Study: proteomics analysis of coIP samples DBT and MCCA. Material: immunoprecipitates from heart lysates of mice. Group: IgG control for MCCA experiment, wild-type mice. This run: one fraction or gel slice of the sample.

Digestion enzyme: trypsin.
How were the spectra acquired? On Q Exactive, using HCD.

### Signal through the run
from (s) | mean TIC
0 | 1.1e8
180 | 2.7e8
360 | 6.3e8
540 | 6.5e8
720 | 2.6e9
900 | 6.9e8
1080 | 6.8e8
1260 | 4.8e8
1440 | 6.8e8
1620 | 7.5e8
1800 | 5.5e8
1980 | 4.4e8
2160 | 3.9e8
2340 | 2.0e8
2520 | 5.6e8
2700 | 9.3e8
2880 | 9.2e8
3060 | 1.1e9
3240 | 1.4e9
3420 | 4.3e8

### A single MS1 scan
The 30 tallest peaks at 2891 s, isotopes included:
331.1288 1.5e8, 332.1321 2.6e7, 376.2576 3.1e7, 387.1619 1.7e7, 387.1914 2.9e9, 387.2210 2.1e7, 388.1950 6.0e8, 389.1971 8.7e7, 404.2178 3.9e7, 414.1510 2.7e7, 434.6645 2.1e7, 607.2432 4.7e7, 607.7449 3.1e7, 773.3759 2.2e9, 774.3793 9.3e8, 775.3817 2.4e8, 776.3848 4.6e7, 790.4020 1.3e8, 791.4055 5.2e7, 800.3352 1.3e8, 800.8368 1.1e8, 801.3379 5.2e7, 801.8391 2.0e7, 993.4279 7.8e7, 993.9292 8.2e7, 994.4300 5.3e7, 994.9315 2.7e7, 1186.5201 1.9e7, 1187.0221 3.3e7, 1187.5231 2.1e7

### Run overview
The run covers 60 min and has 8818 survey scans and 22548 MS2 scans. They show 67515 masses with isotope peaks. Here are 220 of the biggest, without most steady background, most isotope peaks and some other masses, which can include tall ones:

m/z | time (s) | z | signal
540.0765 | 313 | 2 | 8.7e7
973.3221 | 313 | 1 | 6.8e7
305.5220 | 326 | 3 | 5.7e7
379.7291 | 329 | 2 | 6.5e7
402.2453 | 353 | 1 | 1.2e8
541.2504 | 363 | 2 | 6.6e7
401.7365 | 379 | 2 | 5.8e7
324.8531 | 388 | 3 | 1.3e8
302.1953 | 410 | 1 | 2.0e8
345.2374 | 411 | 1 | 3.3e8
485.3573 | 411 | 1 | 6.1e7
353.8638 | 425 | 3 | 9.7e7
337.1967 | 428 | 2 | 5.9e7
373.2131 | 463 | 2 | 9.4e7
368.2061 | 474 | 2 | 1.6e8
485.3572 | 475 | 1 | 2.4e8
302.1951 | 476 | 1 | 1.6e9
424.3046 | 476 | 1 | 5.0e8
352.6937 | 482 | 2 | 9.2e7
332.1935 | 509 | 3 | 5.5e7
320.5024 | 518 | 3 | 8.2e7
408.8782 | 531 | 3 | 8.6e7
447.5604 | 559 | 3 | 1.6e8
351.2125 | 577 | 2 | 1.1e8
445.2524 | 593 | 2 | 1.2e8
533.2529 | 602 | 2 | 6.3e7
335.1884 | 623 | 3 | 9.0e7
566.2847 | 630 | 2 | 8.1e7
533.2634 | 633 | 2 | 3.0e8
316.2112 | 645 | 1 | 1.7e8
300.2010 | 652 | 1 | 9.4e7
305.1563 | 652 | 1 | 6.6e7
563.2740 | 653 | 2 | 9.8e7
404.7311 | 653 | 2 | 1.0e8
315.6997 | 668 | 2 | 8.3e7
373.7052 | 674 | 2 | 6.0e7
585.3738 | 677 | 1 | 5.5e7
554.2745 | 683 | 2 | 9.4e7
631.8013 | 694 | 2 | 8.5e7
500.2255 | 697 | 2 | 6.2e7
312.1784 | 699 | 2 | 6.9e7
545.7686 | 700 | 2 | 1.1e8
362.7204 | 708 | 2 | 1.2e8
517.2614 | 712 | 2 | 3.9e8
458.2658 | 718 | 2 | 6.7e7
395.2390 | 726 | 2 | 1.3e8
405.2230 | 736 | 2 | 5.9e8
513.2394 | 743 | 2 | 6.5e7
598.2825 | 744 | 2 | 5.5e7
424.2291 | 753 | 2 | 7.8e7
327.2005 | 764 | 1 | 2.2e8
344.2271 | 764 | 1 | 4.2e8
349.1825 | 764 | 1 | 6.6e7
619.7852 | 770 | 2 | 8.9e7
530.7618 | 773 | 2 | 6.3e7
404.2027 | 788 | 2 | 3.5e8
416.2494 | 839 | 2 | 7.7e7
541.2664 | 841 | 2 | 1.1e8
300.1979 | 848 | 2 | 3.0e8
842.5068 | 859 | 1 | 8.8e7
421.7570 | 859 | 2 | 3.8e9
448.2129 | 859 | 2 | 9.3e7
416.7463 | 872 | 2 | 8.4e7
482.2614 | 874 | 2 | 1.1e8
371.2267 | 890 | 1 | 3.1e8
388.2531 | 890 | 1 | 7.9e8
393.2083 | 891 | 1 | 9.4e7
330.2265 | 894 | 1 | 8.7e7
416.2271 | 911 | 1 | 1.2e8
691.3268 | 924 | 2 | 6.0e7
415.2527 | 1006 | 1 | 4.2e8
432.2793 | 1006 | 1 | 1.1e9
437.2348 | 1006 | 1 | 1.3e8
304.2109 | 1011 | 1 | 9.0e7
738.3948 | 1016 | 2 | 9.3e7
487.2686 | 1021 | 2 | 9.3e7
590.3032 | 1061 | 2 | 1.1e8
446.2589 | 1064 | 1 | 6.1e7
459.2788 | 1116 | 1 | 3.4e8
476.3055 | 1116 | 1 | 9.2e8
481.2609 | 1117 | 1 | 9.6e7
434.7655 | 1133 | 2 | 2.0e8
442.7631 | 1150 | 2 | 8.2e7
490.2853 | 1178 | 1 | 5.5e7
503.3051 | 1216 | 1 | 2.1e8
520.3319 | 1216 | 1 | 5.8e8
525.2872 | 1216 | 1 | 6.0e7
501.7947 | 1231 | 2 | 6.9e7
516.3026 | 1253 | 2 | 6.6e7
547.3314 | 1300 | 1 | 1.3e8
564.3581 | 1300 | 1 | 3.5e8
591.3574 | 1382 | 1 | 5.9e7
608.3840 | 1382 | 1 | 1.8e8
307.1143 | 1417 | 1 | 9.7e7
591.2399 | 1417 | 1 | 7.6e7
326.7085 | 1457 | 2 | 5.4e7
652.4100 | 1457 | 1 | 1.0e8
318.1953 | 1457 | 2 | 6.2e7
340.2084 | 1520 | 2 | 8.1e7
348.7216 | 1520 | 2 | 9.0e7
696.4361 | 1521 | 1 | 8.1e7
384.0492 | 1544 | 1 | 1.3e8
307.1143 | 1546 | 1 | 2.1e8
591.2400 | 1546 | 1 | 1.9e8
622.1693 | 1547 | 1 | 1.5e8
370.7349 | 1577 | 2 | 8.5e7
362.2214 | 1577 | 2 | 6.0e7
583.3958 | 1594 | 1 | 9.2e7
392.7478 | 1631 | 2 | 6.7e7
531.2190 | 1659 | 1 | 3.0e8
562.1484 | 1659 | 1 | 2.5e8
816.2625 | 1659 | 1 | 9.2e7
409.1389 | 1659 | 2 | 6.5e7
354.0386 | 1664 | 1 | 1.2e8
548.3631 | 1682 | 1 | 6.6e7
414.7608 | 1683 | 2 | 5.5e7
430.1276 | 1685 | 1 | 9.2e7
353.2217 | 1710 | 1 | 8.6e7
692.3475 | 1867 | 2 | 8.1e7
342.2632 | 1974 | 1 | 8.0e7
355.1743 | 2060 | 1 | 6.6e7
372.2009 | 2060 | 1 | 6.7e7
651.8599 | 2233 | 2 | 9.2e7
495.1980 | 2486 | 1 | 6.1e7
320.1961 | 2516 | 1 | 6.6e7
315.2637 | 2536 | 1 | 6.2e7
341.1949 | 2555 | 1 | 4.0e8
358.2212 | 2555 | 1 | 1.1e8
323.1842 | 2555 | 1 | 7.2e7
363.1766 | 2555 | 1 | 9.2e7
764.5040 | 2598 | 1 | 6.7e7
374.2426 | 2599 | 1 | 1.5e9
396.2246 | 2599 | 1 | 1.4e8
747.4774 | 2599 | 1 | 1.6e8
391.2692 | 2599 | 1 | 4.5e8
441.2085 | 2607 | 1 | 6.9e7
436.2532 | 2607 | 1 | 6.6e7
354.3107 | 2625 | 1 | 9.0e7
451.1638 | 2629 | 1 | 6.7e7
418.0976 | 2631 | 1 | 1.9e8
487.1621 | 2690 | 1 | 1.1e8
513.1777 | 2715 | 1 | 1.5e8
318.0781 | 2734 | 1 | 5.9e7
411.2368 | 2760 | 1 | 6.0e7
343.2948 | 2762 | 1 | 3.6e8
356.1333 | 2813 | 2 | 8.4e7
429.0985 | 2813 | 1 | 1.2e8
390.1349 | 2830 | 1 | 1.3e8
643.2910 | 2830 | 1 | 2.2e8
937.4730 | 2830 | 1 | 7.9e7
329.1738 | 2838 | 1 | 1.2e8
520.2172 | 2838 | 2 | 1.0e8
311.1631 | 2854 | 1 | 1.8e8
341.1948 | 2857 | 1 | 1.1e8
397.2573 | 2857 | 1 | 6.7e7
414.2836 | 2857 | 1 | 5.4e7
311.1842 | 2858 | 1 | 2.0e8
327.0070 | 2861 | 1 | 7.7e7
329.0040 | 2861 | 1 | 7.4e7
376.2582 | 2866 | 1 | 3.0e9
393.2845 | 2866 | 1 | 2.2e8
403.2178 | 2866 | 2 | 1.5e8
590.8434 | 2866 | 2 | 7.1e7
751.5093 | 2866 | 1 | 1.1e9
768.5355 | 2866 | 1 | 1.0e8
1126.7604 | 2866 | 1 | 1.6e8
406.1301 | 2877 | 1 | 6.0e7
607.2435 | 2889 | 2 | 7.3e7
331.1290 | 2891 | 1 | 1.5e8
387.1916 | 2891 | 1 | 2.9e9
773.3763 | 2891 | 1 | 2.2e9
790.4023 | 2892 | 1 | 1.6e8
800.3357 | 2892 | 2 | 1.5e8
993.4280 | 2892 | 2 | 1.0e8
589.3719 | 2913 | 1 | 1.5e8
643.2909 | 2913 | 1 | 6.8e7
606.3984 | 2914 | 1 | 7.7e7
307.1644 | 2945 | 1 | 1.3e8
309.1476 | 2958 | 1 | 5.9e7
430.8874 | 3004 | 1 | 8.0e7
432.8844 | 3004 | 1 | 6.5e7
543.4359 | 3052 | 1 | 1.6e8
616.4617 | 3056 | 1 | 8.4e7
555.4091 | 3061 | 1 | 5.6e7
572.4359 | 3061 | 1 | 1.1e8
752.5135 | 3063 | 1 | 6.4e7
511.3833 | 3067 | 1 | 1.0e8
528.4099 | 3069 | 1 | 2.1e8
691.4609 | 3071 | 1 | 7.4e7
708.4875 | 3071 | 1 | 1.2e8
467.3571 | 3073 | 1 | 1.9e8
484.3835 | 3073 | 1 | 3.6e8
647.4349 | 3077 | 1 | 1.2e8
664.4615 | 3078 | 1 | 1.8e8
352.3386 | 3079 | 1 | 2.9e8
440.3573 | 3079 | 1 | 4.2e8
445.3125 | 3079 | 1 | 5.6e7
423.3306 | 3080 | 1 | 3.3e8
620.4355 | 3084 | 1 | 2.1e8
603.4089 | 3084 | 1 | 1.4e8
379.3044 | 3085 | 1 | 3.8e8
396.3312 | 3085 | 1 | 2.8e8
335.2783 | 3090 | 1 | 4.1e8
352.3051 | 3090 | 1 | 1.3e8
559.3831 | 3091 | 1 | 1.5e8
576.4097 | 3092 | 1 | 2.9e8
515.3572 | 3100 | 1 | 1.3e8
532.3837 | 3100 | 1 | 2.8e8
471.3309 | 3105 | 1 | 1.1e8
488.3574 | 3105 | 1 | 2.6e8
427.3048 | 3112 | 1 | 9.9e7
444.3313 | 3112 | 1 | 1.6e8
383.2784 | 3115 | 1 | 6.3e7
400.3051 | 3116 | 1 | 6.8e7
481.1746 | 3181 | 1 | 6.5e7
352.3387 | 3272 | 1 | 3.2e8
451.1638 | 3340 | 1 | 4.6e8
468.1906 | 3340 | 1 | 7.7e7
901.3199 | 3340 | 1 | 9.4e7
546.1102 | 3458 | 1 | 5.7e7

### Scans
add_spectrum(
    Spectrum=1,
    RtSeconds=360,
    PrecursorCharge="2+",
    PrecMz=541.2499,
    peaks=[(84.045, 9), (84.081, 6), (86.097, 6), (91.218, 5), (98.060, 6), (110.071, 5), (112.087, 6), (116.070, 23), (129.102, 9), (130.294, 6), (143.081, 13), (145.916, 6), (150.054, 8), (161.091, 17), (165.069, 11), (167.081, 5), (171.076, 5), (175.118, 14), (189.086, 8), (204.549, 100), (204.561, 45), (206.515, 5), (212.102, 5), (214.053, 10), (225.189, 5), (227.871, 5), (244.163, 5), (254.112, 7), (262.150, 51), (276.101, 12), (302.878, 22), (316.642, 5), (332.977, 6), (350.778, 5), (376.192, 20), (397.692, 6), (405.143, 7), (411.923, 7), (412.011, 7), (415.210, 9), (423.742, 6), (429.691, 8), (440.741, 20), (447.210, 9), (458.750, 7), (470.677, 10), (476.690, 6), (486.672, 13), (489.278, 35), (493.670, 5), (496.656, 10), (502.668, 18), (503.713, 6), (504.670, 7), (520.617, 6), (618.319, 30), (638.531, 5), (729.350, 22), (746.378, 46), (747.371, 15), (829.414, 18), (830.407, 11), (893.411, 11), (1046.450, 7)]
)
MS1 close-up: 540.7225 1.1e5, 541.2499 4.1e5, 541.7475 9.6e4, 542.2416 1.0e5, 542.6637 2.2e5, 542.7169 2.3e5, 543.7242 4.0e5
Hits:
  STM[Oxidation]QELNSR - 0.99
From: Keratin, type I cytoskeletal 9 (KRT9, P35527, Homo sapiens) (or a close relative), a common contaminant
Identified fragments: 84.05 Imm-E-H2O, 86.10 Imm-L/I, 112.09 Imm-R-NH3, 161.09 a2, 171.08 b2-H2O, 175.12 y1, 189.09 b2, 262.15 y2, 376.19 y3, 405.14 internal-M[Oxidation]QE, 415.21 y7-CH4SO++, 447.21 y7++, 489.28 y4, 618.32 y5, 729.35 y6-NH3, 746.38 y6, 829.41 y7-CH4SO, 893.41 y7

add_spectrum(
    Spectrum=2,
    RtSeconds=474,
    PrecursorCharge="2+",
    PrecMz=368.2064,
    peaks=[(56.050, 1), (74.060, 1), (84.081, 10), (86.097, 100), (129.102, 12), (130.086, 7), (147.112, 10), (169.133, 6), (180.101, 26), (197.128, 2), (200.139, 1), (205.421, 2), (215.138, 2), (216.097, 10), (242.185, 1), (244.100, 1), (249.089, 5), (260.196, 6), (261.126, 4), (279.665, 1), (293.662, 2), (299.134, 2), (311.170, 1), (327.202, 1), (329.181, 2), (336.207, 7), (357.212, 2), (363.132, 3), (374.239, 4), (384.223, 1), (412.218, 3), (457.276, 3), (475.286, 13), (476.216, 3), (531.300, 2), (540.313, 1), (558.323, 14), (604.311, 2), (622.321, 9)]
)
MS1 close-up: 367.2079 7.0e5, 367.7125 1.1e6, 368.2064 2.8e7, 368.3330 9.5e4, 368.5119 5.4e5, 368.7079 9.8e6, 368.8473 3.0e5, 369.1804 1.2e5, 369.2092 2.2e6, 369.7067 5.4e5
Hits:
  IM[Oxidation]ASGIK - 0.95
From: PR domain zinc finger protein 2 (Prdm2, A2A7B5)
Identified fragments: 84.08 Imm-K-NH3, 86.10 Imm-L/I, 129.10 y1-H2O, 130.09 y1-NH3, 147.11 y1, 197.13 b2-CH4SO, 216.10 internal-ASG, 242.19 y2-H2O, 260.20 y2, 261.13 b2, 329.18 internal-ASGI, 336.21 precursor-CH4SO++, 363.13 internal-M[Oxidation]ASG, 412.22 b5-CH4SO, 457.28 y5-H2O, 475.29 y5, 476.22 b5, 558.32 y6-CH4SO, 604.31 y6-H2O, 622.32 y6

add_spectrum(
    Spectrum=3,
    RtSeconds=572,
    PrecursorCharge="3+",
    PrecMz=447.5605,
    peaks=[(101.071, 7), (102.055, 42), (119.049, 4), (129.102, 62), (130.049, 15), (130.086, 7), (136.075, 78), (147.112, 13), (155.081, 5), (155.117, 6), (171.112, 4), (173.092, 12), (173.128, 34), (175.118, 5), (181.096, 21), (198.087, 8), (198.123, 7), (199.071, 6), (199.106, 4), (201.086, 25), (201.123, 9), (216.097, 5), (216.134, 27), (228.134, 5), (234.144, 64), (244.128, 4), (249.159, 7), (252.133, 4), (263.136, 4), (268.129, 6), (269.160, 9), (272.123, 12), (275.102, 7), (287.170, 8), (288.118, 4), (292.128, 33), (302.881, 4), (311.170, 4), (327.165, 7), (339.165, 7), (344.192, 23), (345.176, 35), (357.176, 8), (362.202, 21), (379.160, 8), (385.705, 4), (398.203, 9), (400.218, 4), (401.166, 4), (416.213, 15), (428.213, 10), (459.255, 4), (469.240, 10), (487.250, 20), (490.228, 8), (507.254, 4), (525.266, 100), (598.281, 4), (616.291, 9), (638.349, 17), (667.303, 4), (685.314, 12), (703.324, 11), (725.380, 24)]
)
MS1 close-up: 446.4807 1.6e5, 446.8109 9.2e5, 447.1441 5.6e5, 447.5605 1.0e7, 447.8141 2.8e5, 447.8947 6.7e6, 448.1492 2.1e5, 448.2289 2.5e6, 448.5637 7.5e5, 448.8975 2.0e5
Hits:
  SKAEAESLYQSK - 0.99
From: Keratin, type II cytoskeletal 1 (KRT1, P04264, Homo sapiens) (or a close relative), a common contaminant
Identified fragments: 101.07 Imm-Q, 102.06 Imm-E, 129.10 y1-H2O, 130.09 y1-NH3, 136.08 Imm-Y, 147.11 y1, 173.09 y3-NH3++, 173.13 internal-SL-CO, 198.09 internal-QS-H2O, 198.12 b2-H2O, 199.11 b2-NH3, 201.09 internal-AE, 201.12 internal-SL, 216.10 internal-QS, 216.13 b2, 234.14 y2, 244.13 b5++, 263.14 y4++, 269.16 b3-H2O, 272.12 internal-AEA, 287.17 b3, 288.12 internal-AES, 292.13 internal-YQ, 344.19 y3-H2O, 345.18 y3-NH3, 362.20 y3, 379.16 internal-YQS, 398.20 b4-H2O, 400.22 internal-KAEA, 401.17 internal-AEAE, 416.21 b4, 459.26 a5, 469.24 b5-H2O, 487.25 b5, 507.25 y4-H2O, 525.27 y4, 598.28 b6-H2O, 616.29 b6, 638.35 y5, 685.31 b7-H2O, 703.32 b7, 725.38 y6

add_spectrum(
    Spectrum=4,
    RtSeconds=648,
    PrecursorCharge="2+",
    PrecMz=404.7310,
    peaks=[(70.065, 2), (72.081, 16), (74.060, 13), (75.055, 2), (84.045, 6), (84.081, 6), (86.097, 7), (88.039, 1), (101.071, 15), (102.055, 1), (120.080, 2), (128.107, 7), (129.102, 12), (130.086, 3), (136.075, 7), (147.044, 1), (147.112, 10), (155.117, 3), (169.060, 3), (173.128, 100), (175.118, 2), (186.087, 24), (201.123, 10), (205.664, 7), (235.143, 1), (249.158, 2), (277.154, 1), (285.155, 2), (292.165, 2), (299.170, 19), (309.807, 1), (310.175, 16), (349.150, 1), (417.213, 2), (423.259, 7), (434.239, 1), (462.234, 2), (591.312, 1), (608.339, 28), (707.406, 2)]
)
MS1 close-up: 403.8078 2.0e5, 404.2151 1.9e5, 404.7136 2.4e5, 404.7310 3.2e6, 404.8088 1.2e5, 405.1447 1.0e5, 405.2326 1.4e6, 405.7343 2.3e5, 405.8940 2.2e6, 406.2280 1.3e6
Hits:
  TVGQLYK - 0.99
From: Myosin-9 (Myh9, Q8VDD5) (or a close relative)
Identified fragments: 72.08 Imm-V, 74.06 a1, 84.05 Imm-Q-NH3, 84.08 Imm-K-NH3, 86.10 Imm-L/I, 101.07 Imm-Q, 129.10 y1-H2O, 130.09 y1-NH3, 136.08 Imm-Y, 147.11 y1, 173.13 a2, 186.09 internal-GQ, 201.12 b2, 249.16 internal-LY-CO, 277.15 internal-LY, 285.16 internal-VGQ, 292.17 y2-H2O, 299.17 internal-GQL, 310.18 y2, 423.26 y3, 462.23 internal-GQLY, 591.31 y5-NH3, 608.34 y5, 707.41 y6

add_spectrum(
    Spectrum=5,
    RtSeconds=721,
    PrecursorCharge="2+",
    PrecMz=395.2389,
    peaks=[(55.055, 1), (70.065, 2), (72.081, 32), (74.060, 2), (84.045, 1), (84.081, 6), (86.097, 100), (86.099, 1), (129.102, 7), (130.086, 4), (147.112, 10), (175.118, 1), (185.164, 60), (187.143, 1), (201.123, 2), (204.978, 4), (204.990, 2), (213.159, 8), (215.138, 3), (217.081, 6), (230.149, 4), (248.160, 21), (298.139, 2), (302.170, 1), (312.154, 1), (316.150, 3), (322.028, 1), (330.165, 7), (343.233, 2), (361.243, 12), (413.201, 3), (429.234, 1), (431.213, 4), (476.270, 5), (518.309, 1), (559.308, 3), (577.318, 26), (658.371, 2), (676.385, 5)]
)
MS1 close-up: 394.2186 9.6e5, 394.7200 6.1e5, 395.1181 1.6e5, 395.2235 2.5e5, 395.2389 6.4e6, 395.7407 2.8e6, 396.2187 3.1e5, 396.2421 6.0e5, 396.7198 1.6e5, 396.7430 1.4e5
Hits:
  LVTDLTK - 0.99
From: Albumin (ALB, P02769, Bos taurus), a common contaminant
Identified fragments: 72.08 Imm-V, 74.06 Imm-T, 84.08 Imm-K-NH3, 86.10 Imm-L/I, 129.10 y1-H2O, 130.09 y1-NH3, 147.11 y1, 185.16 a2, 187.14 internal-LT-CO, 201.12 internal-VT, 213.16 b2, 215.14 internal-LT, 217.08 internal-TD, 230.15 y2-H2O, 248.16 y2, 298.14 internal-VTD-H2O, 312.15 internal-TDL-H2O, 316.15 internal-VTD, 330.17 internal-TDL, 343.23 y3-H2O, 361.24 y3, 429.23 b4, 431.21 internal-TDLT, 476.27 y4, 559.31 y5-H2O, 577.32 y5, 658.37 y6-H2O, 676.39 y6

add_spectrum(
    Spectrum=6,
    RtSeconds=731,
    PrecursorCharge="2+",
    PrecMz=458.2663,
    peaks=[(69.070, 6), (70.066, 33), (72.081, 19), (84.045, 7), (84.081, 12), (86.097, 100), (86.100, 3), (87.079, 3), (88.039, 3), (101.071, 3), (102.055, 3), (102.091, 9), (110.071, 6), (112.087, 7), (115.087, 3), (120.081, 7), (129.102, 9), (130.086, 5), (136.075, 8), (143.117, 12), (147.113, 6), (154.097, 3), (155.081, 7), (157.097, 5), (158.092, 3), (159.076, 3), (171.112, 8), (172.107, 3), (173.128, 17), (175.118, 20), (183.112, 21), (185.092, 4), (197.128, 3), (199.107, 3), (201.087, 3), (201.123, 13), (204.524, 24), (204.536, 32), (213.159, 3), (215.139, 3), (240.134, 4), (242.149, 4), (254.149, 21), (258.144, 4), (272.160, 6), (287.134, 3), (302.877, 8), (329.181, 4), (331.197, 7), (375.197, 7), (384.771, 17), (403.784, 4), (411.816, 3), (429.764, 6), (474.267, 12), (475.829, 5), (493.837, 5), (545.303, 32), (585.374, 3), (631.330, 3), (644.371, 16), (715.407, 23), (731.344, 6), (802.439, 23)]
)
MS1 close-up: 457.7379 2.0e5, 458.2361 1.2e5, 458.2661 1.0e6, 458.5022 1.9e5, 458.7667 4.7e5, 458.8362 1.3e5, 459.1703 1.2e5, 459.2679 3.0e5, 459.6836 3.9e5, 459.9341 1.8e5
Hits:
  ISAVAVAER - 0.99
From: ATP-dependent RNA helicase A (Dhx9, O70133)
Identified fragments: 72.08 Imm-V, 84.05 Imm-E-H2O, 86.10 Imm-L/I, 102.06 Imm-E, 112.09 Imm-R-NH3, 143.12 internal-AV-CO, 158.09 y1-NH3, 159.08 internal-SA, 171.11 internal-AV, 173.13 a2, 175.12 y1, 183.11 b2-H2O, 201.09 internal-AE, 201.12 b2, 240.13 internal-SAV-H2O, 242.15 internal-AVA, 254.15 b3-H2O, 258.14 internal-SAV, 272.16 b3, 287.13 y2-NH3, 329.18 internal-SAVA, 375.20 y3, 474.27 y4, 545.30 y5, 644.37 y6, 715.41 y7, 802.44 y8

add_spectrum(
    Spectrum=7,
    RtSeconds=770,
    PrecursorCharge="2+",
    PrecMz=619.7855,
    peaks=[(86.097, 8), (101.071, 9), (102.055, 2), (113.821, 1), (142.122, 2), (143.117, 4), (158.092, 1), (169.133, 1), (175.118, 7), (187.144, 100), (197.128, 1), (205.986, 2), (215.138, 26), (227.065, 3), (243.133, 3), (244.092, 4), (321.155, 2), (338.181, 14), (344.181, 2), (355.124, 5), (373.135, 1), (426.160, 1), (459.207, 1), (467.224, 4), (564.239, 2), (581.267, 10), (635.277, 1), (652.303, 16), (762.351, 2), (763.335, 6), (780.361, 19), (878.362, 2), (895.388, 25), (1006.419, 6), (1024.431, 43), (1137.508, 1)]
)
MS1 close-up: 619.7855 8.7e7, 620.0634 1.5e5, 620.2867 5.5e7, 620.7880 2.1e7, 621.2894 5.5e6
Hits:
  TLEDQANEYR - 0.99
From: Myosin-6 (Myh6, Q02566)
Identified fragments: 86.10 Imm-L/I, 101.07 Imm-Q, 102.06 Imm-E, 158.09 y1-NH3, 175.12 y1, 187.14 a2, 197.13 b2-H2O, 215.14 b2, 243.13 internal-LE, 244.09 internal-DQ, 321.16 y2-NH3, 338.18 y2, 344.18 b3, 355.12 internal-EDQ-H2O, 373.14 internal-EDQ, 459.21 b4, 467.22 y3, 564.24 y4-NH3, 581.27 y4, 635.28 y5-NH3, 652.30 y5, 762.35 y6-H2O, 763.34 y6-NH3, 780.36 y6, 878.36 y7-NH3, 895.39 y7, 1006.42 y8-H2O, 1024.43 y8, 1137.51 y9

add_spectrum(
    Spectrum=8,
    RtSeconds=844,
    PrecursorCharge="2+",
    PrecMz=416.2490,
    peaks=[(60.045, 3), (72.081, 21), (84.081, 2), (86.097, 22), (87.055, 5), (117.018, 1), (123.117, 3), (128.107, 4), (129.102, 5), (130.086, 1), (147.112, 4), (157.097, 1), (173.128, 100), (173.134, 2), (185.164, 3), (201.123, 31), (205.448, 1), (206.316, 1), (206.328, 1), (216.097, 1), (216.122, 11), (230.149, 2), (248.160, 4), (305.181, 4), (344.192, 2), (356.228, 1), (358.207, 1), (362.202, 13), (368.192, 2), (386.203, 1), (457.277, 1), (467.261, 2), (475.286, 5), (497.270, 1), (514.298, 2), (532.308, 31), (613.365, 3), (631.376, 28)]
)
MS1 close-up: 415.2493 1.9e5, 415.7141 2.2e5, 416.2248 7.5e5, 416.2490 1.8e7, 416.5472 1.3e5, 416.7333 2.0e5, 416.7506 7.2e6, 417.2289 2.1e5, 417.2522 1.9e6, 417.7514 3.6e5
Hits:
  SLVGLGGTK - 0.99
From: Keratin, type II cytoskeletal 2 epidermal (KRT2, P35908, Homo sapiens) (or a close relative), a common contaminant
Identified fragments: 60.05 a1, 72.08 Imm-V, 84.08 Imm-K-NH3, 86.10 Imm-L/I, 129.10 y1-H2O, 130.09 y1-NH3, 147.11 y1, 157.10 internal-VG, 173.13 a2, 201.12 b2, 216.10 internal-GGT, 230.15 y2-H2O, 248.16 y2, 305.18 y3, 344.19 y4-H2O, 362.20 y4, 457.28 y5-H2O, 475.29 y5, 514.30 y6-H2O, 532.31 y6, 613.37 y7-H2O, 631.38 y7

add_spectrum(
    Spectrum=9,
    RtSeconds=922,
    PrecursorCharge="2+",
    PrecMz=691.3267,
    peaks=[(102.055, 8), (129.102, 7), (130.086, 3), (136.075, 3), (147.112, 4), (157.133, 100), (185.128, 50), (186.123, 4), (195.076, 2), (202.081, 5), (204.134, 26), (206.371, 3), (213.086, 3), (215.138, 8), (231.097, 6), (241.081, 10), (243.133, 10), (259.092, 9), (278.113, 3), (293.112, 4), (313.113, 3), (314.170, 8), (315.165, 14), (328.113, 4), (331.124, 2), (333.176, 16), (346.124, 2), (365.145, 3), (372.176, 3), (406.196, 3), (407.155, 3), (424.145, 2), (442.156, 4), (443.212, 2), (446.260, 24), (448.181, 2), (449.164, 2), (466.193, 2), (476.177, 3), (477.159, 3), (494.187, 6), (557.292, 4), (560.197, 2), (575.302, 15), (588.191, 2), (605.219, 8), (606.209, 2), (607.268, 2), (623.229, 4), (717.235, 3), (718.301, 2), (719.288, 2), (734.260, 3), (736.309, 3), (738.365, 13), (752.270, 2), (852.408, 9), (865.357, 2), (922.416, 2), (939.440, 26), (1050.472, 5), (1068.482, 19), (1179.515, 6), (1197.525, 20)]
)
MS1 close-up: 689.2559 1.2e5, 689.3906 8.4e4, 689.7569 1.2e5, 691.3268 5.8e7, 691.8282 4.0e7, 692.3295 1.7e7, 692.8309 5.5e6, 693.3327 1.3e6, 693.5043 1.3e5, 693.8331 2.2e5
Hits:
  ALEESNYELEGK - 0.99
From: Keratin, type I cytoskeletal 10 (KRT10, P13645, Homo sapiens) (or a close relative), a common contaminant
Identified fragments: 102.06 Imm-E, 129.10 y1-H2O, 130.09 y1-NH3, 136.08 Imm-Y, 147.11 y1, 157.13 a2, 185.13 b2, 186.12 y2-H2O, 202.08 internal-SN, 204.13 y2, 215.14 internal-LE-CO, 231.10 internal-EE-CO, 241.08 internal-EE-H2O, 243.13 internal-LE, 259.09 internal-EE, 278.11 internal-NY, 293.11 internal-YE, 313.11 internal-ESN-H2O, 314.17 b3, 315.17 y3-H2O, 328.11 internal-EES-H2O, 331.12 internal-ESN, 333.18 y3, 346.12 internal-EES, 365.15 internal-SNY, 372.18 internal-LEE, 406.20 internal-YEL, 407.16 internal-NYE, 443.21 b4, 446.26 y4, 494.19 internal-ESNY, 557.29 y5-H2O, 575.30 y5, 738.37 y6, 852.41 y7, 922.42 y8-NH3, 939.44 y8, 1050.47 y9-H2O, 1068.48 y9, 1179.52 y10-H2O, 1197.53 y10

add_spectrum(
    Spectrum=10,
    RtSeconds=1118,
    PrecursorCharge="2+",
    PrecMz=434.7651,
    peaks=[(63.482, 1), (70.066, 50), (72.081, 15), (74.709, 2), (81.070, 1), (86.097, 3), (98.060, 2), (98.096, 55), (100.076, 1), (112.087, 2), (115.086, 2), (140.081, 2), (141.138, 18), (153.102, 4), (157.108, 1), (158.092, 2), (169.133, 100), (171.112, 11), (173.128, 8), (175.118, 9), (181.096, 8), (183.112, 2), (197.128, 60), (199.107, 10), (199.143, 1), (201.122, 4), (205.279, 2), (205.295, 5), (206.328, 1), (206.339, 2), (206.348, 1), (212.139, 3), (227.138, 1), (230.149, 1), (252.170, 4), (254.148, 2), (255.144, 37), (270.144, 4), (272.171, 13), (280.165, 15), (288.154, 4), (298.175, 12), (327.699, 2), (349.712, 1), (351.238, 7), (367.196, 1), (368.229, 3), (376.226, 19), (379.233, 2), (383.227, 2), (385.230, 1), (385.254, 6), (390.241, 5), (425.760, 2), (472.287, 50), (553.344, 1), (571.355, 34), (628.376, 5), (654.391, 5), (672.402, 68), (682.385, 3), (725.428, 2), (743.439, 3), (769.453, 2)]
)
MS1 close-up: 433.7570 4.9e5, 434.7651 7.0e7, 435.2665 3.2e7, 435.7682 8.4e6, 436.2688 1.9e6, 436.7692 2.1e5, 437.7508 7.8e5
Hits:
  LSPVISPR - 0.70
  LSPVSIPR - 0.25
These differ by one swap of neighbours.
From: Phosphodiesterase (Pde4d, F6QFD1), if the peptide is right
Identified fragments, taking the likeliest candidate: 70.07 Imm-P, 72.08 Imm-V, 86.10 Imm-L/I, 112.09 Imm-R-NH3, 157.11 y1-H2O, 158.09 y1-NH3, 173.13 a2, 175.12 y1, 183.11 b2-H2O, 201.12 b2, 255.14 y2-NH3, 272.17 y2, 280.17 b3-H2O, 298.18 b3, 379.23 b4-H2O, 425.76 precursor-H2O++, 472.29 y4, 553.34 y5-H2O, 571.36 y5

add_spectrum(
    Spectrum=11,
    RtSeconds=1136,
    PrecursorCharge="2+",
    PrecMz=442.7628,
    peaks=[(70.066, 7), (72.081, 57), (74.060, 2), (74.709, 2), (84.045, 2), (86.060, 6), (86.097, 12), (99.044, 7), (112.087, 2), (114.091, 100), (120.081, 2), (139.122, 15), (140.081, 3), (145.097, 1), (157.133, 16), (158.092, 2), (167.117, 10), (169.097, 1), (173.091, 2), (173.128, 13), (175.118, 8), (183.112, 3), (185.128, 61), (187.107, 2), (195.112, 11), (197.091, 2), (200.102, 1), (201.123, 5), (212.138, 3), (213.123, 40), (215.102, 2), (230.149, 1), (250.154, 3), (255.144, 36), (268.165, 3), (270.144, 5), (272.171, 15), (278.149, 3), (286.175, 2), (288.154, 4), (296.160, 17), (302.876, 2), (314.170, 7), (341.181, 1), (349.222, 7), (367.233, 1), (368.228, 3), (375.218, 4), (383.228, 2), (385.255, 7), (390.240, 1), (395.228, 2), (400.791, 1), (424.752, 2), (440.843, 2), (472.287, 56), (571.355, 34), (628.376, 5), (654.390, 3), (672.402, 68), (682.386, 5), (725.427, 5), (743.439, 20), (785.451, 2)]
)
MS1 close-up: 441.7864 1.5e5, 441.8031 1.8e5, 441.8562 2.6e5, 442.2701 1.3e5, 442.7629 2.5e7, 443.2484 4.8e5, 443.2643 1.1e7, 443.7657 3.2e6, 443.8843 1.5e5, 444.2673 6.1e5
Hits:
  [Acetyl]-VATVSLPR - 0.85
  another sequence or form - 0.15
From: Trypsin (P00761, Sus scrofa), a common contaminant
Identified fragments: 70.07 Imm-P, 72.08 Imm-V, 74.06 Imm-T, 86.10 Imm-L/I, 112.09 Imm-R-NH3, 114.09 a1, 145.10 internal-AT-CO, 158.09 y1-NH3, 169.10 internal-VS-H2O, 173.09 internal-AT, 173.13 internal-TV-CO, 175.12 y1, 183.11 internal-TV-H2O, 185.13 a2, 187.11 internal-VS, 195.11 b2-H2O, 201.12 internal-TV, 213.12 b2, 255.14 y2-NH3, 270.14 internal-TVS-H2O, 272.17 y2, 286.18 a3, 288.15 internal-TVS, 296.16 b3-H2O, 314.17 b3, 368.23 y3-NH3, 385.26 y3, 395.23 b4-H2O, 472.29 y4, 571.36 y5, 654.39 y6-H2O, 672.40 y6, 725.43 y7-H2O, 743.44 y7

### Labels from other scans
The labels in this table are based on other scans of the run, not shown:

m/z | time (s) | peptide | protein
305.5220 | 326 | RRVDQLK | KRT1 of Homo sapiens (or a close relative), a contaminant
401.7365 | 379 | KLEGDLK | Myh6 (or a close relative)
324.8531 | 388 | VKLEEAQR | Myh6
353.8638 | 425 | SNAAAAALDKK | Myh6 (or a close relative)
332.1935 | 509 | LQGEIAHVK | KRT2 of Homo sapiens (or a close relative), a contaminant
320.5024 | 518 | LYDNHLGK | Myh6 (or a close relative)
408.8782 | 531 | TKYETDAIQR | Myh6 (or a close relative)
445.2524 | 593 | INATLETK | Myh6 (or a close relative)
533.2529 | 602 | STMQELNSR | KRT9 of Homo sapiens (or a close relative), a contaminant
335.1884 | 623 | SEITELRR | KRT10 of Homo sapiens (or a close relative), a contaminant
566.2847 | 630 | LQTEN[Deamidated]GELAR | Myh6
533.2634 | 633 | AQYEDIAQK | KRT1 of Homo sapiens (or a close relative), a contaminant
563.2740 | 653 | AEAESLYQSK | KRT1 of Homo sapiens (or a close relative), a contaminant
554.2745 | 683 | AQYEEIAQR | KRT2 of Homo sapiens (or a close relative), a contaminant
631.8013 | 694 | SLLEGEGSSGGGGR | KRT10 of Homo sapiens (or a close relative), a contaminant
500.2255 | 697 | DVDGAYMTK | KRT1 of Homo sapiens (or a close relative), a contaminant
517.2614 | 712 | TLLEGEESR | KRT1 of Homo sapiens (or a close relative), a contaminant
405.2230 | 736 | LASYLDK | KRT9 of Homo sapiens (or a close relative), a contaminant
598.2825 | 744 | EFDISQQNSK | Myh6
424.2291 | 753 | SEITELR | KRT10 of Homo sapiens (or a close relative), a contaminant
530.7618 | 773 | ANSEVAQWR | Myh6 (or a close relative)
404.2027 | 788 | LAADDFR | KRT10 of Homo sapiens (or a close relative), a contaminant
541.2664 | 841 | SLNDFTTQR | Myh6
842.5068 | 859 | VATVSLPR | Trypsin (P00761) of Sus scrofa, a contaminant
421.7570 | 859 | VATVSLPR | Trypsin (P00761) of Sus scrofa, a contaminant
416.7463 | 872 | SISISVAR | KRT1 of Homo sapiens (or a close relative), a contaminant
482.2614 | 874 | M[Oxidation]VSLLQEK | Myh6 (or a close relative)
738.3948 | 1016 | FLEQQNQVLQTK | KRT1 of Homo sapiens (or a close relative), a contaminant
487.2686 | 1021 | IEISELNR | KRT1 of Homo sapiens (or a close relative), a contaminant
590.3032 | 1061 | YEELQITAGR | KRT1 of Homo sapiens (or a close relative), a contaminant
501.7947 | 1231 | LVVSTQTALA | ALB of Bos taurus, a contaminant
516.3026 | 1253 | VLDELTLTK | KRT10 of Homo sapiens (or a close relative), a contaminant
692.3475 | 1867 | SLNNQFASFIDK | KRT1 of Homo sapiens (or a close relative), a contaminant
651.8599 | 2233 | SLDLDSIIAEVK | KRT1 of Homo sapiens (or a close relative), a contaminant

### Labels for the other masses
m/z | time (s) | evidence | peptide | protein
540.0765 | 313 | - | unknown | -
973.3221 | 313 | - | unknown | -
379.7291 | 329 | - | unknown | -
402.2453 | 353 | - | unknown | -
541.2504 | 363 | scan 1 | STM[Oxidation]QELNSR | KRT9 of Homo sapiens (or a close relative), a contaminant
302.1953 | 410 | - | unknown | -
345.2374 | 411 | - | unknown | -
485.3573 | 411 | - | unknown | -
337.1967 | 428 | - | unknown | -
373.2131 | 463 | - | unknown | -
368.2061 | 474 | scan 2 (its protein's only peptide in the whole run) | IM[Oxidation]ASGIK | Prdm2 (rests on one peptide)
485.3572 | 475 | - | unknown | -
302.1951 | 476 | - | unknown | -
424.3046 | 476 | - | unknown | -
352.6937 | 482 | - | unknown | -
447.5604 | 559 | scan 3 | SKAEAESLYQSK | KRT1 of Homo sapiens (or a close relative), a contaminant
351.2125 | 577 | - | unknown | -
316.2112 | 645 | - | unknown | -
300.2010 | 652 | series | likely a PEG-type polymer or detergent, in a series 44.026 Da apart in neutral mass | -
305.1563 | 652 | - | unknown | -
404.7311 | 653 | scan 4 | TVGQLYK | Myh9 (or a close relative)
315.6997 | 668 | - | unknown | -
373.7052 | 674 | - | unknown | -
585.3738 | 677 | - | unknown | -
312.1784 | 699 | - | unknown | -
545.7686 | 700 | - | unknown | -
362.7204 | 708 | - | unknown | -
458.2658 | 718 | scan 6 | ISAVAVAER | Dhx9
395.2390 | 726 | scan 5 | LVTDLTK | ALB of Bos taurus, a contaminant
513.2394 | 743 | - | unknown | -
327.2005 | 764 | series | likely a PEG-type polymer or detergent, in a series 44.026 Da apart in neutral mass | -
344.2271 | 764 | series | likely a PEG-type polymer or detergent, in a series 44.026 Da apart in neutral mass | -
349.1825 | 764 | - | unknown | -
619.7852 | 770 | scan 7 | TLEDQANEYR | Myh6
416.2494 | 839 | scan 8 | SLVGLGGTK | KRT2 of Homo sapiens (or a close relative), a contaminant
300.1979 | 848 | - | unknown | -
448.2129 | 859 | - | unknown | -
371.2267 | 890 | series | likely a PEG-type polymer or detergent, in a series 44.026 Da apart in neutral mass | -
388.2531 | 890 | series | likely a PEG-type polymer or detergent, in a series 44.026 Da apart in neutral mass | -
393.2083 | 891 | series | likely a PEG-type polymer or detergent, in a series 44.026 Da apart in neutral mass | -
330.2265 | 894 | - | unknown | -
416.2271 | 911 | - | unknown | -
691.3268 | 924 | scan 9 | ALEESNYELEGK | KRT10 of Homo sapiens (or a close relative), a contaminant
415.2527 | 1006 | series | likely a PEG-type polymer or detergent, in a series 44.026 Da apart in neutral mass | -
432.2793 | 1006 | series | likely a PEG-type polymer or detergent, in a series 44.026 Da apart in neutral mass | -
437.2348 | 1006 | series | likely a PEG-type polymer or detergent, in a series 44.026 Da apart in neutral mass | -
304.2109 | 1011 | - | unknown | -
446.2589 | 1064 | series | likely a PEG-type polymer or detergent, in a series 44.026 Da apart in neutral mass | -
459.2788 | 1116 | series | likely a PEG-type polymer or detergent, in a series 44.026 Da apart in neutral mass | -
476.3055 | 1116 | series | likely a PEG-type polymer or detergent, in a series 44.026 Da apart in neutral mass | -
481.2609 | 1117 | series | likely a PEG-type polymer or detergent, in a series 44.026 Da apart in neutral mass | -
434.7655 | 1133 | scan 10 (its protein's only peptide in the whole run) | LSPVISPR (uncertain) | Pde4d, if the peptide is right (rests on one peptide)
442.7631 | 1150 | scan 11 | [Acetyl]-VATVSLPR | Trypsin (P00761) of Sus scrofa, a contaminant
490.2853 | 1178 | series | likely a PEG-type polymer or detergent, in a series 44.026 Da apart in neutral mass | -
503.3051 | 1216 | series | likely a PEG-type polymer or detergent, in a series 44.026 Da apart in neutral mass | -
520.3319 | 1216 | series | likely a PEG-type polymer or detergent, in a series 44.026 Da apart in neutral mass | -
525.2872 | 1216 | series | likely a PEG-type polymer or detergent, in a series 44.026 Da apart in neutral mass | -
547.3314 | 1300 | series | likely a PEG-type polymer or detergent, in a series 44.026 Da apart in neutral mass | -
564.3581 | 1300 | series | likely a PEG-type polymer or detergent, in a series 44.026 Da apart in neutral mass | -
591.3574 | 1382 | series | likely a PEG-type polymer or detergent, in a series 44.026 Da apart in neutral mass | -
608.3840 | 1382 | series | likely a PEG-type polymer or detergent, in a series 44.026 Da apart in neutral mass | -
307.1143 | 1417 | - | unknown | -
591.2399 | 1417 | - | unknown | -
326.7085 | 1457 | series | likely a PEG-type polymer or detergent, in a series 44.026 Da apart in neutral mass | -
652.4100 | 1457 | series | likely a PEG-type polymer or detergent, in a series 44.026 Da apart in neutral mass | -
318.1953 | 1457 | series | likely a PEG-type polymer or detergent, in a series 44.026 Da apart in neutral mass | -
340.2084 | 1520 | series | likely a PEG-type polymer or detergent, in a series 44.026 Da apart in neutral mass | -
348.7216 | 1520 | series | likely a PEG-type polymer or detergent, in a series 44.026 Da apart in neutral mass | -
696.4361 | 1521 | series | likely a PEG-type polymer or detergent, in a series 44.026 Da apart in neutral mass | -
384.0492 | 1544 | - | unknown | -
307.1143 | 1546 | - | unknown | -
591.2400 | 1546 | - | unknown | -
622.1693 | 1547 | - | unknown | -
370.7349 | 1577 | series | likely a PEG-type polymer or detergent, in a series 44.026 Da apart in neutral mass | -
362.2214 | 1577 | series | likely a PEG-type polymer or detergent, in a series 44.026 Da apart in neutral mass | -
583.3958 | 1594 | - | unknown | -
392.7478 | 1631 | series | likely a PEG-type polymer or detergent, in a series 44.026 Da apart in neutral mass | -
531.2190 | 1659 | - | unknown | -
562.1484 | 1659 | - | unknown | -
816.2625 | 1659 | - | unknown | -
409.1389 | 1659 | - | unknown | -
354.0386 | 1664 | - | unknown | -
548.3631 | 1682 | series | likely a PEG-type polymer or detergent, in a series 44.026 Da apart in neutral mass | -
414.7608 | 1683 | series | likely a PEG-type polymer or detergent, in a series 44.026 Da apart in neutral mass | -
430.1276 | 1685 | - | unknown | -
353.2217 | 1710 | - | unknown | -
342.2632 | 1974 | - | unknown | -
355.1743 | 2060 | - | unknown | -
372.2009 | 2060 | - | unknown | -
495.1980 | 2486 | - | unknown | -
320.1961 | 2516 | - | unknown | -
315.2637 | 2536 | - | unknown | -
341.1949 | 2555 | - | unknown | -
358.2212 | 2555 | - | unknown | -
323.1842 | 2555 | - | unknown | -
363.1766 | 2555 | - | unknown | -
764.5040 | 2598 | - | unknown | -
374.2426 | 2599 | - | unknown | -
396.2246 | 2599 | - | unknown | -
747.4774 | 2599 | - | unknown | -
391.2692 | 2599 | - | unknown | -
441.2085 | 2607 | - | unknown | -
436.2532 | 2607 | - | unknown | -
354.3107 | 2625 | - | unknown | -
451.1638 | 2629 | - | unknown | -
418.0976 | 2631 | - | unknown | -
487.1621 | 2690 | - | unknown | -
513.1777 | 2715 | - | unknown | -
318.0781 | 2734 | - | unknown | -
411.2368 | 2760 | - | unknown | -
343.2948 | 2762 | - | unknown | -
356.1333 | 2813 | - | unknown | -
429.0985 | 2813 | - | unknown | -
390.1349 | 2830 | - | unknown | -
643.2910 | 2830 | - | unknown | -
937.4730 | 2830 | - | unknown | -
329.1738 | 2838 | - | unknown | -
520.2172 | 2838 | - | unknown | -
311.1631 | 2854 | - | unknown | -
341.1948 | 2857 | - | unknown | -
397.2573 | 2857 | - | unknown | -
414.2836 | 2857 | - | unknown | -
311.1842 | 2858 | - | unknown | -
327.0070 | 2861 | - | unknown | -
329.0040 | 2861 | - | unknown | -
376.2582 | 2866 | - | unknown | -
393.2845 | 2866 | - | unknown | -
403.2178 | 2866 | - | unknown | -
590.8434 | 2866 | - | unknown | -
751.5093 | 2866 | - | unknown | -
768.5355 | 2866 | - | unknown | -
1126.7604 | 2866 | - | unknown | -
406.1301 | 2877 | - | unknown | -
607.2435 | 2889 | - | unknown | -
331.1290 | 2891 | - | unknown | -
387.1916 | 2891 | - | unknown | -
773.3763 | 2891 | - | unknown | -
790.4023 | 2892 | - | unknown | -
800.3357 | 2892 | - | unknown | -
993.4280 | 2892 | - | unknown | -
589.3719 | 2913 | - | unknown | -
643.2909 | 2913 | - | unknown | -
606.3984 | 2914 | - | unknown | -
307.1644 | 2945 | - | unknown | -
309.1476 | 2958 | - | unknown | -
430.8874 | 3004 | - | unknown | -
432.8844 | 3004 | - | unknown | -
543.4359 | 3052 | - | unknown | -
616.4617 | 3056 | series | likely a PEG-type polymer or detergent, in a series 44.026 Da apart in neutral mass | -
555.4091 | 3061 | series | likely a PEG-type polymer or detergent, in a series 44.026 Da apart in neutral mass | -
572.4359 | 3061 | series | likely a PEG-type polymer or detergent, in a series 44.026 Da apart in neutral mass | -
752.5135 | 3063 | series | likely a PEG-type polymer or detergent, in a series 44.026 Da apart in neutral mass | -
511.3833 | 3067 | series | likely a PEG-type polymer or detergent, in a series 44.026 Da apart in neutral mass | -
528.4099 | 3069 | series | likely a PEG-type polymer or detergent, in a series 44.026 Da apart in neutral mass | -
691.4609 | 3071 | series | likely a PEG-type polymer or detergent, in a series 44.026 Da apart in neutral mass | -
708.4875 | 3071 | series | likely a PEG-type polymer or detergent, in a series 44.026 Da apart in neutral mass | -
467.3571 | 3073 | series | likely a PEG-type polymer or detergent, in a series 44.026 Da apart in neutral mass | -
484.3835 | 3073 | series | likely a PEG-type polymer or detergent, in a series 44.026 Da apart in neutral mass | -
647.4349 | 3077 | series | likely a PEG-type polymer or detergent, in a series 44.026 Da apart in neutral mass | -
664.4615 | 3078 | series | likely a PEG-type polymer or detergent, in a series 44.026 Da apart in neutral mass | -
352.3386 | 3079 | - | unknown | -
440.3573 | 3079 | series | likely a PEG-type polymer or detergent, in a series 44.026 Da apart in neutral mass | -
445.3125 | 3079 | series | likely a PEG-type polymer or detergent, in a series 44.026 Da apart in neutral mass | -
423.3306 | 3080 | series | likely a PEG-type polymer or detergent, in a series 44.026 Da apart in neutral mass | -
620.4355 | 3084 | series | likely a PEG-type polymer or detergent, in a series 44.026 Da apart in neutral mass | -
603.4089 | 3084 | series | likely a PEG-type polymer or detergent, in a series 44.026 Da apart in neutral mass | -
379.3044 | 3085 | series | likely a PEG-type polymer or detergent, in a series 44.026 Da apart in neutral mass | -
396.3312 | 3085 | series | likely a PEG-type polymer or detergent, in a series 44.026 Da apart in neutral mass | -
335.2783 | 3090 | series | likely a PEG-type polymer or detergent, in a series 44.026 Da apart in neutral mass | -
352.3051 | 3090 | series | likely a PEG-type polymer or detergent, in a series 44.026 Da apart in neutral mass | -
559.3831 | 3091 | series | likely a PEG-type polymer or detergent, in a series 44.026 Da apart in neutral mass | -
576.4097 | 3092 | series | likely a PEG-type polymer or detergent, in a series 44.026 Da apart in neutral mass | -
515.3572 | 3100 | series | likely a PEG-type polymer or detergent, in a series 44.026 Da apart in neutral mass | -
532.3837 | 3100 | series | likely a PEG-type polymer or detergent, in a series 44.026 Da apart in neutral mass | -
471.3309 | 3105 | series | likely a PEG-type polymer or detergent, in a series 44.026 Da apart in neutral mass | -
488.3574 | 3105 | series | likely a PEG-type polymer or detergent, in a series 44.026 Da apart in neutral mass | -
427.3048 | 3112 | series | likely a PEG-type polymer or detergent, in a series 44.026 Da apart in neutral mass | -
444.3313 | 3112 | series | likely a PEG-type polymer or detergent, in a series 44.026 Da apart in neutral mass | -
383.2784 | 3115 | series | likely a PEG-type polymer or detergent, in a series 44.026 Da apart in neutral mass | -
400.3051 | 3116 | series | likely a PEG-type polymer or detergent, in a series 44.026 Da apart in neutral mass | -
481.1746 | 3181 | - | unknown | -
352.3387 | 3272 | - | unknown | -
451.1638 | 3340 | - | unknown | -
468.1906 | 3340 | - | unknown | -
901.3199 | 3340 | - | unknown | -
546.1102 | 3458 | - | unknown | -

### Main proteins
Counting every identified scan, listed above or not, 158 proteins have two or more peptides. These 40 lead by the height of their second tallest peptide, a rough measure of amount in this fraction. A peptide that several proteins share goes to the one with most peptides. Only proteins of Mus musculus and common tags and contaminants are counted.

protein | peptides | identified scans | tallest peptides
Keratin, type II cytoskeletal 1 (KRT1, P04264, Homo sapiens), a common contaminant | 52 | 430 | 3.9e8 3.0e8 2.3e8
Myosin-6 (Myh6, Q02566) | 165 | 965 | 1.3e8 1.2e8 1.1e8
Keratin, type II cytoskeletal 2 epidermal (KRT2, P35908, Homo sapiens), a common contaminant | 38 | 138 | 1.3e8 9.4e7 7.7e7
Keratin, type I cytoskeletal 10 (KRT10, P13645, Homo sapiens), a common contaminant | 36 | 277 | 3.5e8 9.0e7 8.5e7
Albumin (ALB, P02769, Bos taurus), a common contaminant | 37 | 121 | 1.3e8 8.4e7 6.9e7
Keratin, type I cytoskeletal 9 (KRT9, P35527, Homo sapiens), a common contaminant | 34 | 191 | 5.9e8 6.6e7 6.5e7
Trypsin (P00761, Sus scrofa), a common contaminant | 7 | 97 | 3.8e9 5.8e7 2.6e6
Myosin-9 (Myh9, Q8VDD5) | 131 | 458 | 1.0e8 5.3e7 5.0e7
ATP-dependent RNA helicase A (Dhx9, O70133) | 59 | 228 | 6.7e7 5.2e7 5.2e7
Myosin-11 (Myh11, O08638) | 86 | 189 | 3.9e7 3.4e7 2.7e7
Glycogen debranching enzyme (Agl, F8VPN4) | 67 | 183 | 2.7e7 2.7e7 2.1e7
Keratin, type I cytoskeletal 14 (KRT14, P02533, Homo sapiens), a common contaminant | 24 | 58 | 2.8e7 2.5e7 2.2e7
ADP/ATP translocase 1 (Slc25a4, P48962) | 19 | 40 | 4.4e7 2.1e7 9.4e6
ATP synthase F(1) complex subunit alpha, mitochondrial (Atp5f1a, Q03265) | 22 | 74 | 2.9e7 1.8e7 1.8e7
Sarcoplasmic/endoplasmic reticulum calcium ATPase 2 (Atp2a2, O55143) | 35 | 94 | 1.7e7 1.6e7 1.4e7
Keratin, type II cytoskeletal 5 (KRT5, P13647, Homo sapiens), a common contaminant | 28 | 72 | 2.5e7 1.0e7 9.4e6
Isocitrate dehydrogenase [NADP], mitochondrial (Idh2, P54071) | 15 | 21 | 8.9e6 8.6e6 3.5e6
Keratin, type II cytoskeletal 6A (KRT6A, P02538, Homo sapiens), a common contaminant | 18 | 38 | 8.4e6 7.7e6 7.3e6
Glycogen phosphorylase, muscle form (Pygm, Q9WUB3) | 25 | 38 | 1.5e7 7.2e6 4.8e6
Desmin (Des, P31001) | 11 | 15 | 9.0e6 7.2e6 3.3e6
Keratin, type I cytoskeletal 16 (KRT16, P08779, Homo sapiens), a common contaminant | 14 | 27 | 1.1e7 6.4e6 6.1e6
Trifunctional enzyme subunit alpha, mitochondrial (Hadha, Q8BMS1) | 20 | 27 | 8.8e6 6.3e6 5.4e6
ATP synthase F(1) complex catalytic subunit beta, mitochondrial (Atp5f1b, P56480) | 18 | 49 | 7.1e6 6.2e6 2.8e6
Actin, alpha cardiac muscle 1 (Actc1, P68033) (or a close relative) | 7 | 11 | 1.2e7 5.9e6 5.8e6
Heterogeneous nuclear ribonucleoprotein U-like protein 1 (Hnrnpul1, Q8VDM6) | 8 | 9 | 7.0e6 5.9e6 3.2e6
Spectrin beta chain, non-erythrocytic 1 (Sptbn1, Q62261) | 20 | 24 | 6.8e6 5.8e6 4.9e6
Collagen, type VI, alpha 3 (Col6a3, J3QQ16) | 31 | 41 | 6.1e6 5.2e6 3.6e6
Titin (Ttn, A2ASS6) | 84 | 90 | 5.0e6 4.2e6 1.9e6
Myosin-10 (Myh10, Q61879) | 29 | 32 | 4.7e6 4.2e6 3.2e6
Nebulette (Nebl, B7ZCI2) | 17 | 27 | 4.1e6 4.0e6 3.7e6
Heterogeneous nuclear ribonucleoprotein U (Hnrnpu, Q8VEK3) | 12 | 15 | 8.0e6 4.0e6 3.6e6
Glycogen phosphorylase, brain form (Pygb, Q8CI94) | 10 | 10 | 4.4e6 3.8e6 3.2e6
Vinculin (Vcl, Q64727) | 28 | 33 | 3.9e6 3.5e6 3.4e6
Myomesin-1 (Myom1, Q62234) | 24 | 28 | 3.8e6 3.5e6 3.4e6
Myomesin 2 (Myom2, Q14BI5) | 24 | 30 | 6.7e6 3.4e6 3.2e6
Immunoglobulin heavy constant gamma 2A (Ighg2a, P01865) (or a close relative) | 8 | 23 | 2.1e7 3.4e6 3.2e6
Keratin, type I cytoskeletal 17 (KRT17, Q04695, Homo sapiens), a common contaminant | 5 | 7 | 6.8e6 3.4e6 2.1e6
Heterogeneous nuclear ribonucleoprotein L (Hnrnpl, Q8R081) | 6 | 6 | 3.7e6 3.3e6 2.9e6
Immunoglobulin kappa constant (Igkc, P01837) | 3 | 3 | 3.8e6 3.1e6 5.4e5
von Willebrand factor A domain-containing protein 8 (Vwa8, Q8CC88) | 18 | 19 | 3.3e6 3.0e6 2.6e6